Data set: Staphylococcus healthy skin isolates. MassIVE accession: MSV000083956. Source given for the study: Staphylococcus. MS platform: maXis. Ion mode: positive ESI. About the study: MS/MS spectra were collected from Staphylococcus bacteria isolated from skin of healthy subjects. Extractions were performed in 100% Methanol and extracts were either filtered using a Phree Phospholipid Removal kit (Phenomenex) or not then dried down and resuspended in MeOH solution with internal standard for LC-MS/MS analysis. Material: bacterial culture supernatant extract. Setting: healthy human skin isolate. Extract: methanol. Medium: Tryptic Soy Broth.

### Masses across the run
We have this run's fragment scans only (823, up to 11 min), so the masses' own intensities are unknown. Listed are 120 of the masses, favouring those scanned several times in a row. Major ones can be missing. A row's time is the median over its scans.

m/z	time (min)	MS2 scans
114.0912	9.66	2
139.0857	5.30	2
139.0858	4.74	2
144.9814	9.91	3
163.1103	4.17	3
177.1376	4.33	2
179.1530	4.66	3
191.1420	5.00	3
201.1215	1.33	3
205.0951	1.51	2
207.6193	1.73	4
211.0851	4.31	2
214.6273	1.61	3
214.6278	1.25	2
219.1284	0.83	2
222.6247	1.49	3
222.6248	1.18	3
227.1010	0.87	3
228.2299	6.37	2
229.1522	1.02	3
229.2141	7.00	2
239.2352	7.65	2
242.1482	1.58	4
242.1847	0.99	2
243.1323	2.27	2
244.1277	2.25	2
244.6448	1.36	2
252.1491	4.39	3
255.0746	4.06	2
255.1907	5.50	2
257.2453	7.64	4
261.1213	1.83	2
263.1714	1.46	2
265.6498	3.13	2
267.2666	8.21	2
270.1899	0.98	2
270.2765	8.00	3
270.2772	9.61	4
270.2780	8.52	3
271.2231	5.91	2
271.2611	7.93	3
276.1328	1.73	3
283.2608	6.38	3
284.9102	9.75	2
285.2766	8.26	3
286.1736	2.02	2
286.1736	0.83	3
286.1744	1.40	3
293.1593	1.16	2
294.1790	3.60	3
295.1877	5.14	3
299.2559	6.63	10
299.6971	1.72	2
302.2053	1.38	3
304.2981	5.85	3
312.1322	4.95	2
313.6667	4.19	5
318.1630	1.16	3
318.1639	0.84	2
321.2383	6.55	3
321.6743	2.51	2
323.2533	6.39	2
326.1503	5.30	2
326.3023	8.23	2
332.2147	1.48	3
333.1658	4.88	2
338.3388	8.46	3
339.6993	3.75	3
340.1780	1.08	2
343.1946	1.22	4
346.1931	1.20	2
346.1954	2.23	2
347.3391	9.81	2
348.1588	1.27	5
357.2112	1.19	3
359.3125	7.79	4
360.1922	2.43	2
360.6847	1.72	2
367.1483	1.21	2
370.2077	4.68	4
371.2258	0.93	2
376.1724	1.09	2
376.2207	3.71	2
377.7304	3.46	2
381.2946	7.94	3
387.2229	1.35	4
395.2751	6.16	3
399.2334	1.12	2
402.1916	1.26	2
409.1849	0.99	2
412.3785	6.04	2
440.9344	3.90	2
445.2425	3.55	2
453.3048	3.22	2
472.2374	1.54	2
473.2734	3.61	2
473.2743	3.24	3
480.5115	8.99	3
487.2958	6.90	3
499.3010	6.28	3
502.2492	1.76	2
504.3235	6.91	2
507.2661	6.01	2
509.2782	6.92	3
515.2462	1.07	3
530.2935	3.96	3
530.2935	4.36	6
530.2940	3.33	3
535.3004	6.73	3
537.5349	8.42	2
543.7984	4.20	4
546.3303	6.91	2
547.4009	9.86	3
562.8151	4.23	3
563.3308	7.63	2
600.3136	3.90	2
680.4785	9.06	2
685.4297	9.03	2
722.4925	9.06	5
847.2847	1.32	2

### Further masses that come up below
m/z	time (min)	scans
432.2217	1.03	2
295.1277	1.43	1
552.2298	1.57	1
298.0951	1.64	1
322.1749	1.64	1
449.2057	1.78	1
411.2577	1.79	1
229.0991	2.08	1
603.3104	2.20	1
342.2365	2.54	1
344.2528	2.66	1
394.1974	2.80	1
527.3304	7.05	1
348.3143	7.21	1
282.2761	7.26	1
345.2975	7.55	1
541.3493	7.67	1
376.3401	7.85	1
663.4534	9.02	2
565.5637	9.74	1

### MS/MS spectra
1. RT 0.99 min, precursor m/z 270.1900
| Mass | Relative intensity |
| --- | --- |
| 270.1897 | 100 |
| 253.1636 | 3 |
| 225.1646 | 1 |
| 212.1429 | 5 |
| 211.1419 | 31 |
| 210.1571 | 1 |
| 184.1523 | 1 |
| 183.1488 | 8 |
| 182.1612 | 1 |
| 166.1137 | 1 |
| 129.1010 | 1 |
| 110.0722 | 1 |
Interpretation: Fragment formulas: 253.1636 C12H21N4O2+, 183.1488 C10H19N2O+. Tentatively cyclo(L-Leu-Arg), CC(C)CC1NC(=O)C(CCCNC(=N)N)NC1=O or a related isomer (C12H23N5O2, [M+H]+). Likely class: Carboxylic acids and derivatives.
Ranked candidates for C12H23N5O2 [M+H]+: cyclo(L-Leu-Arg), CC(C)CC1NC(=O)C(CCCNC(=N)N)NC1=O, p=0.36; CCC(C)C1NC(=O)C(CCCNC(=N)N)NC1=O (in silico), p=0.08; not listed, p=0.56

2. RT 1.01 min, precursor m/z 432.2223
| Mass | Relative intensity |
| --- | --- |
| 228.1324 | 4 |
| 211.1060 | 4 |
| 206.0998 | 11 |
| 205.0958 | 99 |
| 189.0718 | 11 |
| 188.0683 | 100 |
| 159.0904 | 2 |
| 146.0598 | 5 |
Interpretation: Peaks explained: 205.0958 C11H13N2O2+, 146.0598 C9H8NO+. Tentatively CC(C)CC(NC(=O)C(N)CC(N)=O)C(=O)NC(Cc1c[nH]c2ccccc12)C(=O)O or a related isomer (C21H29N5O5, [M+H]+). Likely class: Polypeptides.
Ranked candidates for C21H29N5O5 [M+H]+: CC(C)CC(NC(=O)C(N)CC(N)=O)C(=O)NC(Cc1c[nH]c2ccccc12)C(=O)O, p=0.23; CCC(C)C(NC(=O)C(N)CC(N)=O)C(=O)NC(Cc1c[nH]c2ccccc12)C(=O)O, p=0.07; not listed, p=0.70

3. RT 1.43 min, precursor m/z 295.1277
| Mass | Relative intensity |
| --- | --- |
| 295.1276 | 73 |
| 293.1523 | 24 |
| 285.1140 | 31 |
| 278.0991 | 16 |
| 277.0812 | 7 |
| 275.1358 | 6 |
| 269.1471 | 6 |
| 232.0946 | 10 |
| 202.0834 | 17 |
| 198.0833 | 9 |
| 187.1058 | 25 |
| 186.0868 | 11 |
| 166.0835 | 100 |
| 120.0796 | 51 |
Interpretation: Mass differences fit NH3 to 278.0991, C5H7NO3 to 166.0835. Fragment formulas: 278.0991 C14H16NO5+, 187.1058 C8H15N2O3+, 120.0796 C8H10N+. Tentatively Glutamylphenylalanine, NC(CCC(=O)NC(Cc1ccccc1)C(=O)O)C(=O)O (C14H18N2O5, [M+H]+). Likely class: Carboxylic acids and derivatives.
Ranked candidates for C14H18N2O5 [M+H]+: Glutamylphenylalanine, NC(CCC(=O)NC(Cc1ccccc1)C(=O)O)C(=O)O, p=0.61; not listed, p=0.39

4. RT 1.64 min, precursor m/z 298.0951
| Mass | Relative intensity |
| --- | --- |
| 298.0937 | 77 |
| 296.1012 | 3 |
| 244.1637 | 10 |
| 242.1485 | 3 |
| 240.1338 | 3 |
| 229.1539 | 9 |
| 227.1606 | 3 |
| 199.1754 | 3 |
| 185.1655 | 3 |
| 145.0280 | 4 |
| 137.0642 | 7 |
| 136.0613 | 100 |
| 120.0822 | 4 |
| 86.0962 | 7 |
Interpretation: Fragment formulas: 136.0613 C5H6N5+, 86.0962 C5H12N+. Tentatively 5'-methylthioadenosine, CSCC1OC(n2cnc3c(N)ncnc32)C(O)C1O (C11H15N5O3S, [M+H]+). Likely class: 5'-deoxyribonucleosides.
Ranked candidates for C11H15N5O3S [M+H]+: 5'-methylthioadenosine, CSCC1OC(n2cnc3c(N)ncnc32)C(O)C1O, p=0.57; CSC1C(O)C(CO)OC1n1cnc2c(N)ncnc21, p=0.11; CC1(n2cnc3c(N)ncnc32)OC(CO)C(O)C1S, p=0.03; not listed, p=0.29

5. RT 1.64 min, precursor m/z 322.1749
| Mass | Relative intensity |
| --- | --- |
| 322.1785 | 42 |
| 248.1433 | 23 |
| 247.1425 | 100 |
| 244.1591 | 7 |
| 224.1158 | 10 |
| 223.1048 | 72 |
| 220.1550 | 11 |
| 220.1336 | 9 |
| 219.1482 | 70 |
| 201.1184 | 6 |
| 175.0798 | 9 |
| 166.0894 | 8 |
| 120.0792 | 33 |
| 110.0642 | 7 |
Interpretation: Mass differences fit C2H5NO2 to 247.1425. Assigned product ions: 247.1425 C14H19N2O2+, 223.1048 C11H15N2O3+, 220.1336 C13H18NO2+, 219.1482 C13H19N2O+, 120.0792 C8H10N+. [M+H]+ of C16H23N3O4; probably Val-Phe-Gly, CC(C)C(N)C(=O)NC(Cc1ccccc1)C(=O)NCC(=O)O or a near isomer. Likely class: Polypeptides.

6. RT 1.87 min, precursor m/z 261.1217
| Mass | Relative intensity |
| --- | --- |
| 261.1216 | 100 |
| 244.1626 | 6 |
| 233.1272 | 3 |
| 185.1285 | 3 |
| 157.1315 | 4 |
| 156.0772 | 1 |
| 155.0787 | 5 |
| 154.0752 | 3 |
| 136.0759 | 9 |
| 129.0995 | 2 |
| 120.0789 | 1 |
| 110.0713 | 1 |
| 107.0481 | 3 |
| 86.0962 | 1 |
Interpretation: Mass differences fit CO to 233.1272. Peaks explained: 233.1272 C13H17N2O2+, 136.0759 C8H10NO+, 107.0481 C7H7O+, 86.0962 C5H12N+. [M+H]+ of C14H16N2O3; probably cyclo(tyrosyl-prolyl), O=C1NC(Cc2ccc(O)cc2)C(=O)N2CCCC12 or a near isomer.
Ranked candidates for C14H16N2O3 [M+H]+: cyclo(tyrosyl-prolyl), O=C1NC(Cc2ccc(O)cc2)C(=O)N2CCCC12, p=0.45; O=C1NC2CCCN(C2=O)C1Cc1ccc(O)cc1, p=0.05; not listed, p=0.50

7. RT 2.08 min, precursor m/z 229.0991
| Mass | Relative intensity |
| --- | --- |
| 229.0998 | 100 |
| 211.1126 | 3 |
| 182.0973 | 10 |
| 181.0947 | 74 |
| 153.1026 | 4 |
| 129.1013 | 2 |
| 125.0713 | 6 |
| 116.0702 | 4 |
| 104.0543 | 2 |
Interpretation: Mass differences fit CH4S to 181.0947. Fragments: 181.0947 C9H13N2O2+, 153.1026 C8H13N2O+, 125.0713 C6H9N2O+, 116.0702 C5H10NO2+. Tentatively cyclo(methionylpropyl), CSCCC1NC(=O)C2CCCN2C1=O or a related isomer (C10H16N2O2S, [M+H]+). Likely class: Carboxylic acids and derivatives.

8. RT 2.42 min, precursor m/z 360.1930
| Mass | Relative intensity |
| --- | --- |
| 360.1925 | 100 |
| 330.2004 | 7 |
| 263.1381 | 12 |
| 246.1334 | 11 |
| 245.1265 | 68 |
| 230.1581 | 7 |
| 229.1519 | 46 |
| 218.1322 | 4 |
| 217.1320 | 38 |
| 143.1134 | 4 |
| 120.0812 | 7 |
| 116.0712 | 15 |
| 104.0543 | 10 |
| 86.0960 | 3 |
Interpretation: Assigned product ions: 263.1381 C14H19N2O3+, 245.1265 C14H17N2O2+, 229.1519 C11H21N2O3+, 217.1320 C13H17N2O+, 120.0812 C8H10N+, 116.0712 C5H10NO2+. [M+H]+ of C19H25N3O4; probably Pro-Phe-Pro, O=C(NC(Cc1ccccc1)C(=O)N1CCCC1C(=O)O)C1CCCN1 or a near isomer. Likely class: Polypeptides.

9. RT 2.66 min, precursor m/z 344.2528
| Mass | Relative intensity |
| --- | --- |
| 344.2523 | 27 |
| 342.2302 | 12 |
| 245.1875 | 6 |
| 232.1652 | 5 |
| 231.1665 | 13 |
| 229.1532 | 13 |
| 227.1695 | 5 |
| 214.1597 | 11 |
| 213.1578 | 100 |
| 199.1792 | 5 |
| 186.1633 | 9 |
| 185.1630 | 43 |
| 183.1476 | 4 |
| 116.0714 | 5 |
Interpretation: Fragments: 229.1532 C11H21N2O3+, 213.1578 C11H21N2O2+, 185.1630 C10H21N2O+. Tentatively Ile-Val-Leu, CCC(C)C(N)C(=O)NC(C(=O)NC(CC(C)C)C(=O)O)C(C)C or a related isomer (C17H33N3O4, [M+H]+). Likely class: Polypeptides.

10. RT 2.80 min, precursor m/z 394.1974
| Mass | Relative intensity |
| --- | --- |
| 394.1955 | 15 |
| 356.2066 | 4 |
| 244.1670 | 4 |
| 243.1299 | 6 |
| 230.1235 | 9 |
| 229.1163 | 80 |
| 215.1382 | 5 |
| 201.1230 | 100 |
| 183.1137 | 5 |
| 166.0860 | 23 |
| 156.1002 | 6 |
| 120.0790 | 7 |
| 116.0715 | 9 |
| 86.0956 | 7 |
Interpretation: Peaks explained: 229.1163 C10H17N2O4+, 201.1230 C9H17N2O3+, 166.0860 C9H12NO2+, 120.0790 C8H10N+, 116.0715 C5H10NO2+, 86.0956 C5H12N+. Tentatively Asp-Ile-Phe, CCC(C)C(NC(=O)C(N)CC(=O)O)C(=O)NC(Cc1ccccc1)C(=O)O or a related isomer (C19H27N3O6, [M+H]+).
Ranked candidates for C19H27N3O6 [M+H]+: Asp-Ile-Phe, CCC(C)C(NC(=O)C(N)CC(=O)O)C(=O)NC(Cc1ccccc1)C(=O)O, p=0.06; Asp-Leu-Phe, CC(C)CC(NC(=O)C(N)CC(=O)O)C(=O)NC(Cc1ccccc1)C(=O)O, p=0.04; not listed, p=0.90

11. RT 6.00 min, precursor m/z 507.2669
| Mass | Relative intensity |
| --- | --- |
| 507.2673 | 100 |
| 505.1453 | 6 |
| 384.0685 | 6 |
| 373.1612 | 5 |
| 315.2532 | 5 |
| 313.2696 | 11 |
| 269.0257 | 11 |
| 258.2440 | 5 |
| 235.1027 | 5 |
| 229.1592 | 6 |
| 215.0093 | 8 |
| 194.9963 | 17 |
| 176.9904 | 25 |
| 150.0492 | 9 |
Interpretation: A weak lead: LPG 16:0, C22H45O9P, [M+Na]+. Another ion of the same compound would help confirm this.

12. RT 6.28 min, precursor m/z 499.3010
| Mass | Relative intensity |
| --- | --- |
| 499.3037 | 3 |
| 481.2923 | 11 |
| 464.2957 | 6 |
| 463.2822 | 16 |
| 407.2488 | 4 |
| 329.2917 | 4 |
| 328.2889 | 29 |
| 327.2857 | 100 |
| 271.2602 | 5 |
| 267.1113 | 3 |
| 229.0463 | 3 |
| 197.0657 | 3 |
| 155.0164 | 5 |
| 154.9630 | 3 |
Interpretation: Mass differences fit H2O to 481.2923, 2 H2O to 463.2822. Assigned ions: 481.2923 C23H46O8P+, 463.2822 C23H44O7P+, 327.2857 C20H39O3+, 271.2602 C17H35O2+. Probably LPG 17:0, C23H47O9P, as [M+H]+.

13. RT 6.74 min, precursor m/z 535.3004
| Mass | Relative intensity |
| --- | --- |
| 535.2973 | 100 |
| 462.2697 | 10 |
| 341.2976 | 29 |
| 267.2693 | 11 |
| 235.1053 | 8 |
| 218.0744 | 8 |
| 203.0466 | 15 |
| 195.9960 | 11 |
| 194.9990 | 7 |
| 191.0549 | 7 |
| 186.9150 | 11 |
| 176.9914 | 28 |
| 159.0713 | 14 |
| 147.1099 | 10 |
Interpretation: A weak lead: LPG 18:0, C24H49O9P, [M+Na]+. A better scan would help confirm this.

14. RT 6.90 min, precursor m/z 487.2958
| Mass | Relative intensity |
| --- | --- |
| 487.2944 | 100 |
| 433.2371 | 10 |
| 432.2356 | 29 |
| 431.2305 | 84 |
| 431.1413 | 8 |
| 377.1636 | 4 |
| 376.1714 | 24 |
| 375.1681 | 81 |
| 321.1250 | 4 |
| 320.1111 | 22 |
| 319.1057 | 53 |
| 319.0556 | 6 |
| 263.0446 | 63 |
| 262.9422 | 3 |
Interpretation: Mass differences fit C4H8 to 431.2305. Assigned product ions: 431.2305 C25H36O4P+, 375.1681 C21H28O4P+. Tentatively CC(C)(C)c1cc2c(c(C(C)(C)C)c1)OP(=O)(O)Oc1c(cc(C(C)(C)C)cc1C(C)(C)C)C2 (C29H43O4P, [M+H]+). Likely class: Organic phosphoric acids and derivatives.
Ranked candidates for C29H43O4P [M+H]+: CC(C)(C)c1cc2c(c(C(C)(C)C)c1)OP(=O)(O)Oc1c(cc(C(C)(C)C)cc1C(C)(C)C)C2, p=0.55; COP1(=O)Oc2c(cc(C(C)(C)C)cc2C(C)(C)C)-c2cc(C(C)(C)C)cc(C(C)(C)C)c2O1, p=0.03; CC(C)(C)c1cc(C(C)(C)C)c2cc1Cc1cc(c(C(C)(C)C)cc1C(C)(C)C)OP(=O)(O)O2, p=0.03; not listed, p=0.39

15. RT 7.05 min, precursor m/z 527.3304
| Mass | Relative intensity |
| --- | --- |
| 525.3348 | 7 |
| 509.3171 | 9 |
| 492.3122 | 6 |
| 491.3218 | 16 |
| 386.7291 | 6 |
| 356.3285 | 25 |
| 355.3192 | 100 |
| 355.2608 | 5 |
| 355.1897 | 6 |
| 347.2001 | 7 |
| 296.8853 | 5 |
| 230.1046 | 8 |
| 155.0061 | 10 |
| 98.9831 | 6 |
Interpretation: A weak lead: LPG 19:0, C25H51O9P, [M+H]+. A better scan would help confirm this.

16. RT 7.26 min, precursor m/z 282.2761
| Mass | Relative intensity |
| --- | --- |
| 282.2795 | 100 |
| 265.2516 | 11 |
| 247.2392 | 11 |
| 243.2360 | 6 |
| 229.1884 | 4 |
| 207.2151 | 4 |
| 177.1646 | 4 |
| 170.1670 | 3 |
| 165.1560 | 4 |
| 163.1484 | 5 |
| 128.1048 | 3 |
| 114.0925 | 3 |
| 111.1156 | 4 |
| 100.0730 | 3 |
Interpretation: Mass differences fit NH3 to 265.2516, H2O + NH3 to 247.2392. Fragments: 265.2516 C18H33O+, 247.2392 C18H31+. Probably FA 18:1 amide, C18H35NO, as [M+H]+.

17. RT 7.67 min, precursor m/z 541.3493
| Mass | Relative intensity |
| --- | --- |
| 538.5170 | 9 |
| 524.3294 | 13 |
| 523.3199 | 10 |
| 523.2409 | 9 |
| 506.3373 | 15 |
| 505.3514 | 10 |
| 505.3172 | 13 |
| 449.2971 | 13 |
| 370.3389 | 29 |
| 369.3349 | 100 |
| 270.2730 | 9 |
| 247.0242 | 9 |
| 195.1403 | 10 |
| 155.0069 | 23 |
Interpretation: Fragment formulas: 449.2971 C23H46O6P+, 369.3349 C23H45O3+. A weak lead: LPG 20:0, C26H53O9P, [M+H]+.

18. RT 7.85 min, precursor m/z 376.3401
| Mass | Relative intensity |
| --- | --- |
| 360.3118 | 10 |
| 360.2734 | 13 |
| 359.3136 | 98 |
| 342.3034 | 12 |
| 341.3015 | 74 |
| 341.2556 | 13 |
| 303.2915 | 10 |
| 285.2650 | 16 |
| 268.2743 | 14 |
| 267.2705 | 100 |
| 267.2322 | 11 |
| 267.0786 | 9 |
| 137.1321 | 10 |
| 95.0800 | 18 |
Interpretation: Mass differences fit NH3 to 359.3136, H2O + NH3 to 341.3015. Fragment formulas: 359.3136 C21H43O4+, 341.3015 C21H41O3+, 267.2705 C18H35O+, 137.1321 C10H17+. A weak lead: MG 18:0, C21H42O4, [M+NH4]+.

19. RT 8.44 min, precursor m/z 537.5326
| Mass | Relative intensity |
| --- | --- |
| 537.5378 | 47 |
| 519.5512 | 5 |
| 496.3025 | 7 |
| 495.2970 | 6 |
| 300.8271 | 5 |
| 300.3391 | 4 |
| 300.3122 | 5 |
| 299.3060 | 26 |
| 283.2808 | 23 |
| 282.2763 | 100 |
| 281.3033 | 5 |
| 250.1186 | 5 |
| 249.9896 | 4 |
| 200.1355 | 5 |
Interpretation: Tentatively N-[2-(hexadecanoylamino)ethyl]hexadecanamide, CCCCCCCCCCCCCCCC(=O)NCCNC(=O)CCCCCCCCCCCCCCC or a related isomer (C34H68N2O2, [M+H]+). A better scan would help confirm this.

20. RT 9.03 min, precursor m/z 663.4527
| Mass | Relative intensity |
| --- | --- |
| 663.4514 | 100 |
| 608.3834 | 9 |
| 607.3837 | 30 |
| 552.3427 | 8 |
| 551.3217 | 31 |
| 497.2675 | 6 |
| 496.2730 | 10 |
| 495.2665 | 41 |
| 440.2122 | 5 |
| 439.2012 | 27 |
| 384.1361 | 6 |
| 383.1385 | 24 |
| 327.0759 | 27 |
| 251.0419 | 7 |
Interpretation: Assigned product ions: 495.2665 C30H40O4P+, 327.0759 C18H16O4P+. Level 3: C42H63O4P | [M+H]+ | Tris(2,4-di-tert-butylphenyl)phosphate or isomer | c1c(C(C)(C)C)ccc(OP(=O)(Oc2ccc(C(C)(C)C)cc2C(C)(C)C)Oc2ccc(C(C)(C)C)cc2C(C)(C)C)c1C(C)(C)C. Compound class: Organic acids and derivatives / Organic phosphoric acids and derivatives.

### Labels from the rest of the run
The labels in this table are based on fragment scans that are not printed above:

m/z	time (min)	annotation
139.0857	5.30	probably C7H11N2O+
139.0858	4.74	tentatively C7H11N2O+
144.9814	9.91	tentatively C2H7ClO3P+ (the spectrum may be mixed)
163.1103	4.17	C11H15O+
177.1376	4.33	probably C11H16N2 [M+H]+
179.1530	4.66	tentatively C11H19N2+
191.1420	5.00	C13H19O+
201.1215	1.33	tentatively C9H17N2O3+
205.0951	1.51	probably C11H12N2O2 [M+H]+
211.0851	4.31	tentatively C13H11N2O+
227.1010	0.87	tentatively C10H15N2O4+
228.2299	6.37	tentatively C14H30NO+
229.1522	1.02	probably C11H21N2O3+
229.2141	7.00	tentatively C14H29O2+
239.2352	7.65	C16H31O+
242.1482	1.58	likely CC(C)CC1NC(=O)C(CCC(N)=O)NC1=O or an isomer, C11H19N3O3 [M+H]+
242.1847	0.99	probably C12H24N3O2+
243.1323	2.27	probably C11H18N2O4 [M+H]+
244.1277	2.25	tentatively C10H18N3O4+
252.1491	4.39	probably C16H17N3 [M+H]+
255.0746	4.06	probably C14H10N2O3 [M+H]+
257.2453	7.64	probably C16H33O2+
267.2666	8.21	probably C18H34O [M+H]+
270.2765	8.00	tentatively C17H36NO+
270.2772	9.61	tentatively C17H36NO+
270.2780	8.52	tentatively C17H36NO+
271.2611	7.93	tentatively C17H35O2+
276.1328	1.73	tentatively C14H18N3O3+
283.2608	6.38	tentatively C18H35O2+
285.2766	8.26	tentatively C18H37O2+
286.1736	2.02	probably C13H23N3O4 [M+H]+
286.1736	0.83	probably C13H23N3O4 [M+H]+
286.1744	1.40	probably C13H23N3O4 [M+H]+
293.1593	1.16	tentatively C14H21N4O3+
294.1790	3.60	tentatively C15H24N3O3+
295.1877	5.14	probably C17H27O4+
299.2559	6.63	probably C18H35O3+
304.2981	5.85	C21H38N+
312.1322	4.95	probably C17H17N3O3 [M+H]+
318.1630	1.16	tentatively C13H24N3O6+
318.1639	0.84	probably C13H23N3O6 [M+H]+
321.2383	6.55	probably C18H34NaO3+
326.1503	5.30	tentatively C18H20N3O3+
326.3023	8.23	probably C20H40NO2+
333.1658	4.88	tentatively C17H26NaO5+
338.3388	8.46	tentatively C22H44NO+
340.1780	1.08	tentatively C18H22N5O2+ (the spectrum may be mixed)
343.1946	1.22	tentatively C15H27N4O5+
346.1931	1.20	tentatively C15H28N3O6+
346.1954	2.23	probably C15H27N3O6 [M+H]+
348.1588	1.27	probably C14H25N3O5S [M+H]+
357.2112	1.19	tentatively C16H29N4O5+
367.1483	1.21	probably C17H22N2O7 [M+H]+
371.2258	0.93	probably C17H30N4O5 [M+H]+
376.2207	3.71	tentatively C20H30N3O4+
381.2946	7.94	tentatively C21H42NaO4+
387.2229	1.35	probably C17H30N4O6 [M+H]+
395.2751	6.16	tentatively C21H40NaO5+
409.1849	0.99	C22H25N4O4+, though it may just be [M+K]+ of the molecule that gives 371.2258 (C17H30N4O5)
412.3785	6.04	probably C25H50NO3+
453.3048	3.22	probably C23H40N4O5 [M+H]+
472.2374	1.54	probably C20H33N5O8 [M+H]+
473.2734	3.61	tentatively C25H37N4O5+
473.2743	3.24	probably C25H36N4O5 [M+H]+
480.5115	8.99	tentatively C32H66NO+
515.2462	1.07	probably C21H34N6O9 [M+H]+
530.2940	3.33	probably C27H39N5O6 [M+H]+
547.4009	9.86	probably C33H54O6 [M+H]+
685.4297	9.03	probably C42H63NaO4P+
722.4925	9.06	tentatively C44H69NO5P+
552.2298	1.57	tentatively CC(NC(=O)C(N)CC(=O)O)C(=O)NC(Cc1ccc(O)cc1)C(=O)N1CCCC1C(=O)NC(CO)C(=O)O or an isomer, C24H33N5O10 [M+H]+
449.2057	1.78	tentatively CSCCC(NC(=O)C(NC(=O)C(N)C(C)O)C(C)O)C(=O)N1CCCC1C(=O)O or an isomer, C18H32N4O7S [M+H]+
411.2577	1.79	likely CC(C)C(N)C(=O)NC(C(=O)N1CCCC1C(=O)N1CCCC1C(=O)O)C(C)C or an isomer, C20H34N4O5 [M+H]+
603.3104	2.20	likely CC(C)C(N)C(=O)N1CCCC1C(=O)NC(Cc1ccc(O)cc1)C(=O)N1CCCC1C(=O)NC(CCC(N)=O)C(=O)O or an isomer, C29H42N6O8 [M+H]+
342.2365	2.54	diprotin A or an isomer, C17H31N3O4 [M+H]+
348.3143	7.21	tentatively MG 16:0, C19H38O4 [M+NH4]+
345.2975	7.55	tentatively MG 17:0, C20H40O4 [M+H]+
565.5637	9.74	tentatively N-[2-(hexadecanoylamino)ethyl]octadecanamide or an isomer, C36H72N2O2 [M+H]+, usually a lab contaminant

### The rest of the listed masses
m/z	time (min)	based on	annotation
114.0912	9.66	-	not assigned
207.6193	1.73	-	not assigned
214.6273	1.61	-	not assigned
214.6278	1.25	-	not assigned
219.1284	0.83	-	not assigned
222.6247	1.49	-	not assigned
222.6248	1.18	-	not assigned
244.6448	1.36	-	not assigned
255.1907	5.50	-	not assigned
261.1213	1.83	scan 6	likely cyclo(tyrosyl-prolyl) or an isomer, C14H16N2O3 [M+H]+
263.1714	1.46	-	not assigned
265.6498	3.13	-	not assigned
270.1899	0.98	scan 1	tentatively cyclo(L-Leu-Arg) or an isomer, C12H23N5O2 [M+H]+
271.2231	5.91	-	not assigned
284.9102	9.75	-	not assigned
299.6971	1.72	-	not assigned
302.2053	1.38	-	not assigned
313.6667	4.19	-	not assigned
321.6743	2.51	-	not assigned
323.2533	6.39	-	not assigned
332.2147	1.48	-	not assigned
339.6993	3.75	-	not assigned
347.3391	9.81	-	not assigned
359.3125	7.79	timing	probably [M+H]+ of the molecule that gives 376.3401 (tentatively MG 18:0)
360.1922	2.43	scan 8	likely Pro-Phe-Pro or an isomer, C19H25N3O4 [M+H]+
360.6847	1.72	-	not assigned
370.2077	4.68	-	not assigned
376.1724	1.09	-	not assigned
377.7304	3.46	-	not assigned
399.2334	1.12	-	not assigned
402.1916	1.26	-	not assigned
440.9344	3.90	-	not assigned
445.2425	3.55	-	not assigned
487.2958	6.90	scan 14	tentatively CC(C)(C)c1cc2c(c(C(C)(C)C)c1)OP(=O)(O)Oc1c(cc(C(C)(C)C)cc1C(C)(C)C)C2, C29H43O4P [M+H]+, usually a lab contaminant
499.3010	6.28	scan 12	likely LPG 17:0, C23H47O9P [M+H]+
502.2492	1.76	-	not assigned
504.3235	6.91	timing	probably [M+NH4]+ of the molecule that gives 487.2958 (C29H43O4P), usually a lab contaminant
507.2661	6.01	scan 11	tentatively LPG 16:0, C22H45O9P [M+Na]+
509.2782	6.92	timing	probably [M+Na]+ of the molecule that gives 487.2958 (C29H43O4P), usually a lab contaminant
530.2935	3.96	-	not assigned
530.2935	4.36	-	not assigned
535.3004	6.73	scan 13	tentatively LPG 18:0, C24H49O9P [M+Na]+
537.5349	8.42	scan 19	tentatively N-[2-(hexadecanoylamino)ethyl]hexadecanamide or an isomer, C34H68N2O2 [M+H]+, usually a lab contaminant
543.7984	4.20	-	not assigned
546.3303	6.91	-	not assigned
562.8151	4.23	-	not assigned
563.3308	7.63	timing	probably [M+Na]+ of the molecule that gives 541.3493 (tentatively LPG 20:0)
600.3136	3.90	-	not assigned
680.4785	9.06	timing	probably [M+NH4]+ of the molecule that gives 663.4534 (tentatively Tris(2,4-di-tert-butylphenyl)phosphate or an isomer), usually a lab contaminant
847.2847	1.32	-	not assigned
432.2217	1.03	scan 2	tentatively CC(C)CC(NC(=O)C(N)CC(N)=O)C(=O)NC(Cc1c[nH]c2ccccc12)C(=O)O or an isomer, C21H29N5O5 [M+H]+
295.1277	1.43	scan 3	tentatively Glutamylphenylalanine, C14H18N2O5 [M+H]+
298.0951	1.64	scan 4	tentatively 5'-methylthioadenosine, C11H15N5O3S [M+H]+
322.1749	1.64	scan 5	likely Val-Phe-Gly or an isomer, C16H23N3O4 [M+H]+
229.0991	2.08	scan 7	tentatively cyclo(methionylpropyl) or an isomer, C10H16N2O2S [M+H]+
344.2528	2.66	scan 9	tentatively Ile-Val-Leu or an isomer, C17H33N3O4 [M+H]+
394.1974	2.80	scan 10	tentatively Asp-Ile-Phe or an isomer, C19H27N3O6 [M+H]+
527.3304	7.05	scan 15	tentatively LPG 19:0, C25H51O9P [M+H]+
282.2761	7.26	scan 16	likely FA 18:1 amide, C18H35NO [M+H]+, usually a lab contaminant
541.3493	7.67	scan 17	tentatively LPG 20:0, C26H53O9P [M+H]+
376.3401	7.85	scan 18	tentatively MG 18:0, C21H42O4 [M+NH4]+
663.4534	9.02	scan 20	tentatively Tris(2,4-di-tert-butylphenyl)phosphate or an isomer, C42H63O4P [M+H]+, usually a lab contaminant

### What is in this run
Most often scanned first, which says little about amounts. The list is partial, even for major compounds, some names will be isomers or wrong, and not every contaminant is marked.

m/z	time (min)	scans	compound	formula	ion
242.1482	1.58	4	likely CC(C)CC1NC(=O)C(CCC(N)=O)NC1=O or an isomer	C11H19N3O3	[M+H]+
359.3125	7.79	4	tentatively MG 18:0	C21H42O4	probably [M+H]+
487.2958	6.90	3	tentatively CC(C)(C)c1cc2c(c(C(C)(C)C)c1)OP(=O)(O)Oc1c(cc(C(C)(C)C)cc1C(C)(C)C)C2, usually a lab contaminant	C29H43O4P	[M+H]+
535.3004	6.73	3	tentatively LPG 18:0	C24H49O9P	[M+Na]+
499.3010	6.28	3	likely LPG 17:0	C23H47O9P	[M+H]+
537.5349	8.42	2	tentatively N-[2-(hexadecanoylamino)ethyl]hexadecanamide or an isomer, usually a lab contaminant	C34H68N2O2	[M+H]+
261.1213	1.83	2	likely cyclo(tyrosyl-prolyl) or an isomer	C14H16N2O3	[M+H]+
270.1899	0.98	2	tentatively cyclo(L-Leu-Arg) or an isomer	C12H23N5O2	[M+H]+
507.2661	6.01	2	tentatively LPG 16:0	C22H45O9P	[M+Na]+
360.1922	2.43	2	likely Pro-Phe-Pro or an isomer	C19H25N3O4	[M+H]+
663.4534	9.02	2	tentatively Tris(2,4-di-tert-butylphenyl)phosphate or an isomer, usually a lab contaminant	C42H63O4P	[M+H]+
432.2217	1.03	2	tentatively CC(C)CC(NC(=O)C(N)CC(N)=O)C(=O)NC(Cc1c[nH]c2ccccc12)C(=O)O or an isomer	C21H29N5O5	[M+H]+
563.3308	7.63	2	tentatively LPG 20:0	C26H53O9P	probably [M+Na]+
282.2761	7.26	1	likely FA 18:1 amide, usually a lab contaminant	C18H35NO	[M+H]+
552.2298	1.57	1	tentatively CC(NC(=O)C(N)CC(=O)O)C(=O)NC(Cc1ccc(O)cc1)C(=O)N1CCCC1C(=O)NC(CO)C(=O)O or an isomer	C24H33N5O10	[M+H]+
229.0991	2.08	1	tentatively cyclo(methionylpropyl) or an isomer	C10H16N2O2S	[M+H]+
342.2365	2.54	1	diprotin A or an isomer	C17H31N3O4	[M+H]+
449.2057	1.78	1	tentatively CSCCC(NC(=O)C(NC(=O)C(N)C(C)O)C(C)O)C(=O)N1CCCC1C(=O)O or an isomer	C18H32N4O7S	[M+H]+
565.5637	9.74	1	tentatively N-[2-(hexadecanoylamino)ethyl]octadecanamide or an isomer, usually a lab contaminant	C36H72N2O2	[M+H]+
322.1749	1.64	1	likely Val-Phe-Gly or an isomer	C16H23N3O4	[M+H]+
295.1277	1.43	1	tentatively Glutamylphenylalanine	C14H18N2O5	[M+H]+
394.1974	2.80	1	tentatively Asp-Ile-Phe or an isomer	C19H27N3O6	[M+H]+
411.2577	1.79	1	likely CC(C)C(N)C(=O)NC(C(=O)N1CCCC1C(=O)N1CCCC1C(=O)O)C(C)C or an isomer	C20H34N4O5	[M+H]+
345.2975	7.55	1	tentatively MG 17:0	C20H40O4	[M+H]+
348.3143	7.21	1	tentatively MG 16:0	C19H38O4	[M+NH4]+
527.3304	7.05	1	tentatively LPG 19:0	C25H51O9P	[M+H]+
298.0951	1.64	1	tentatively 5'-methylthioadenosine	C11H15N5O3S	[M+H]+
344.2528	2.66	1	tentatively Ile-Val-Leu or an isomer	C17H33N3O4	[M+H]+
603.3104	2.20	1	likely CC(C)C(N)C(=O)N1CCCC1C(=O)NC(Cc1ccc(O)cc1)C(=O)N1CCCC1C(=O)NC(CCC(N)=O)C(=O)O or an isomer	C29H42N6O8	[M+H]+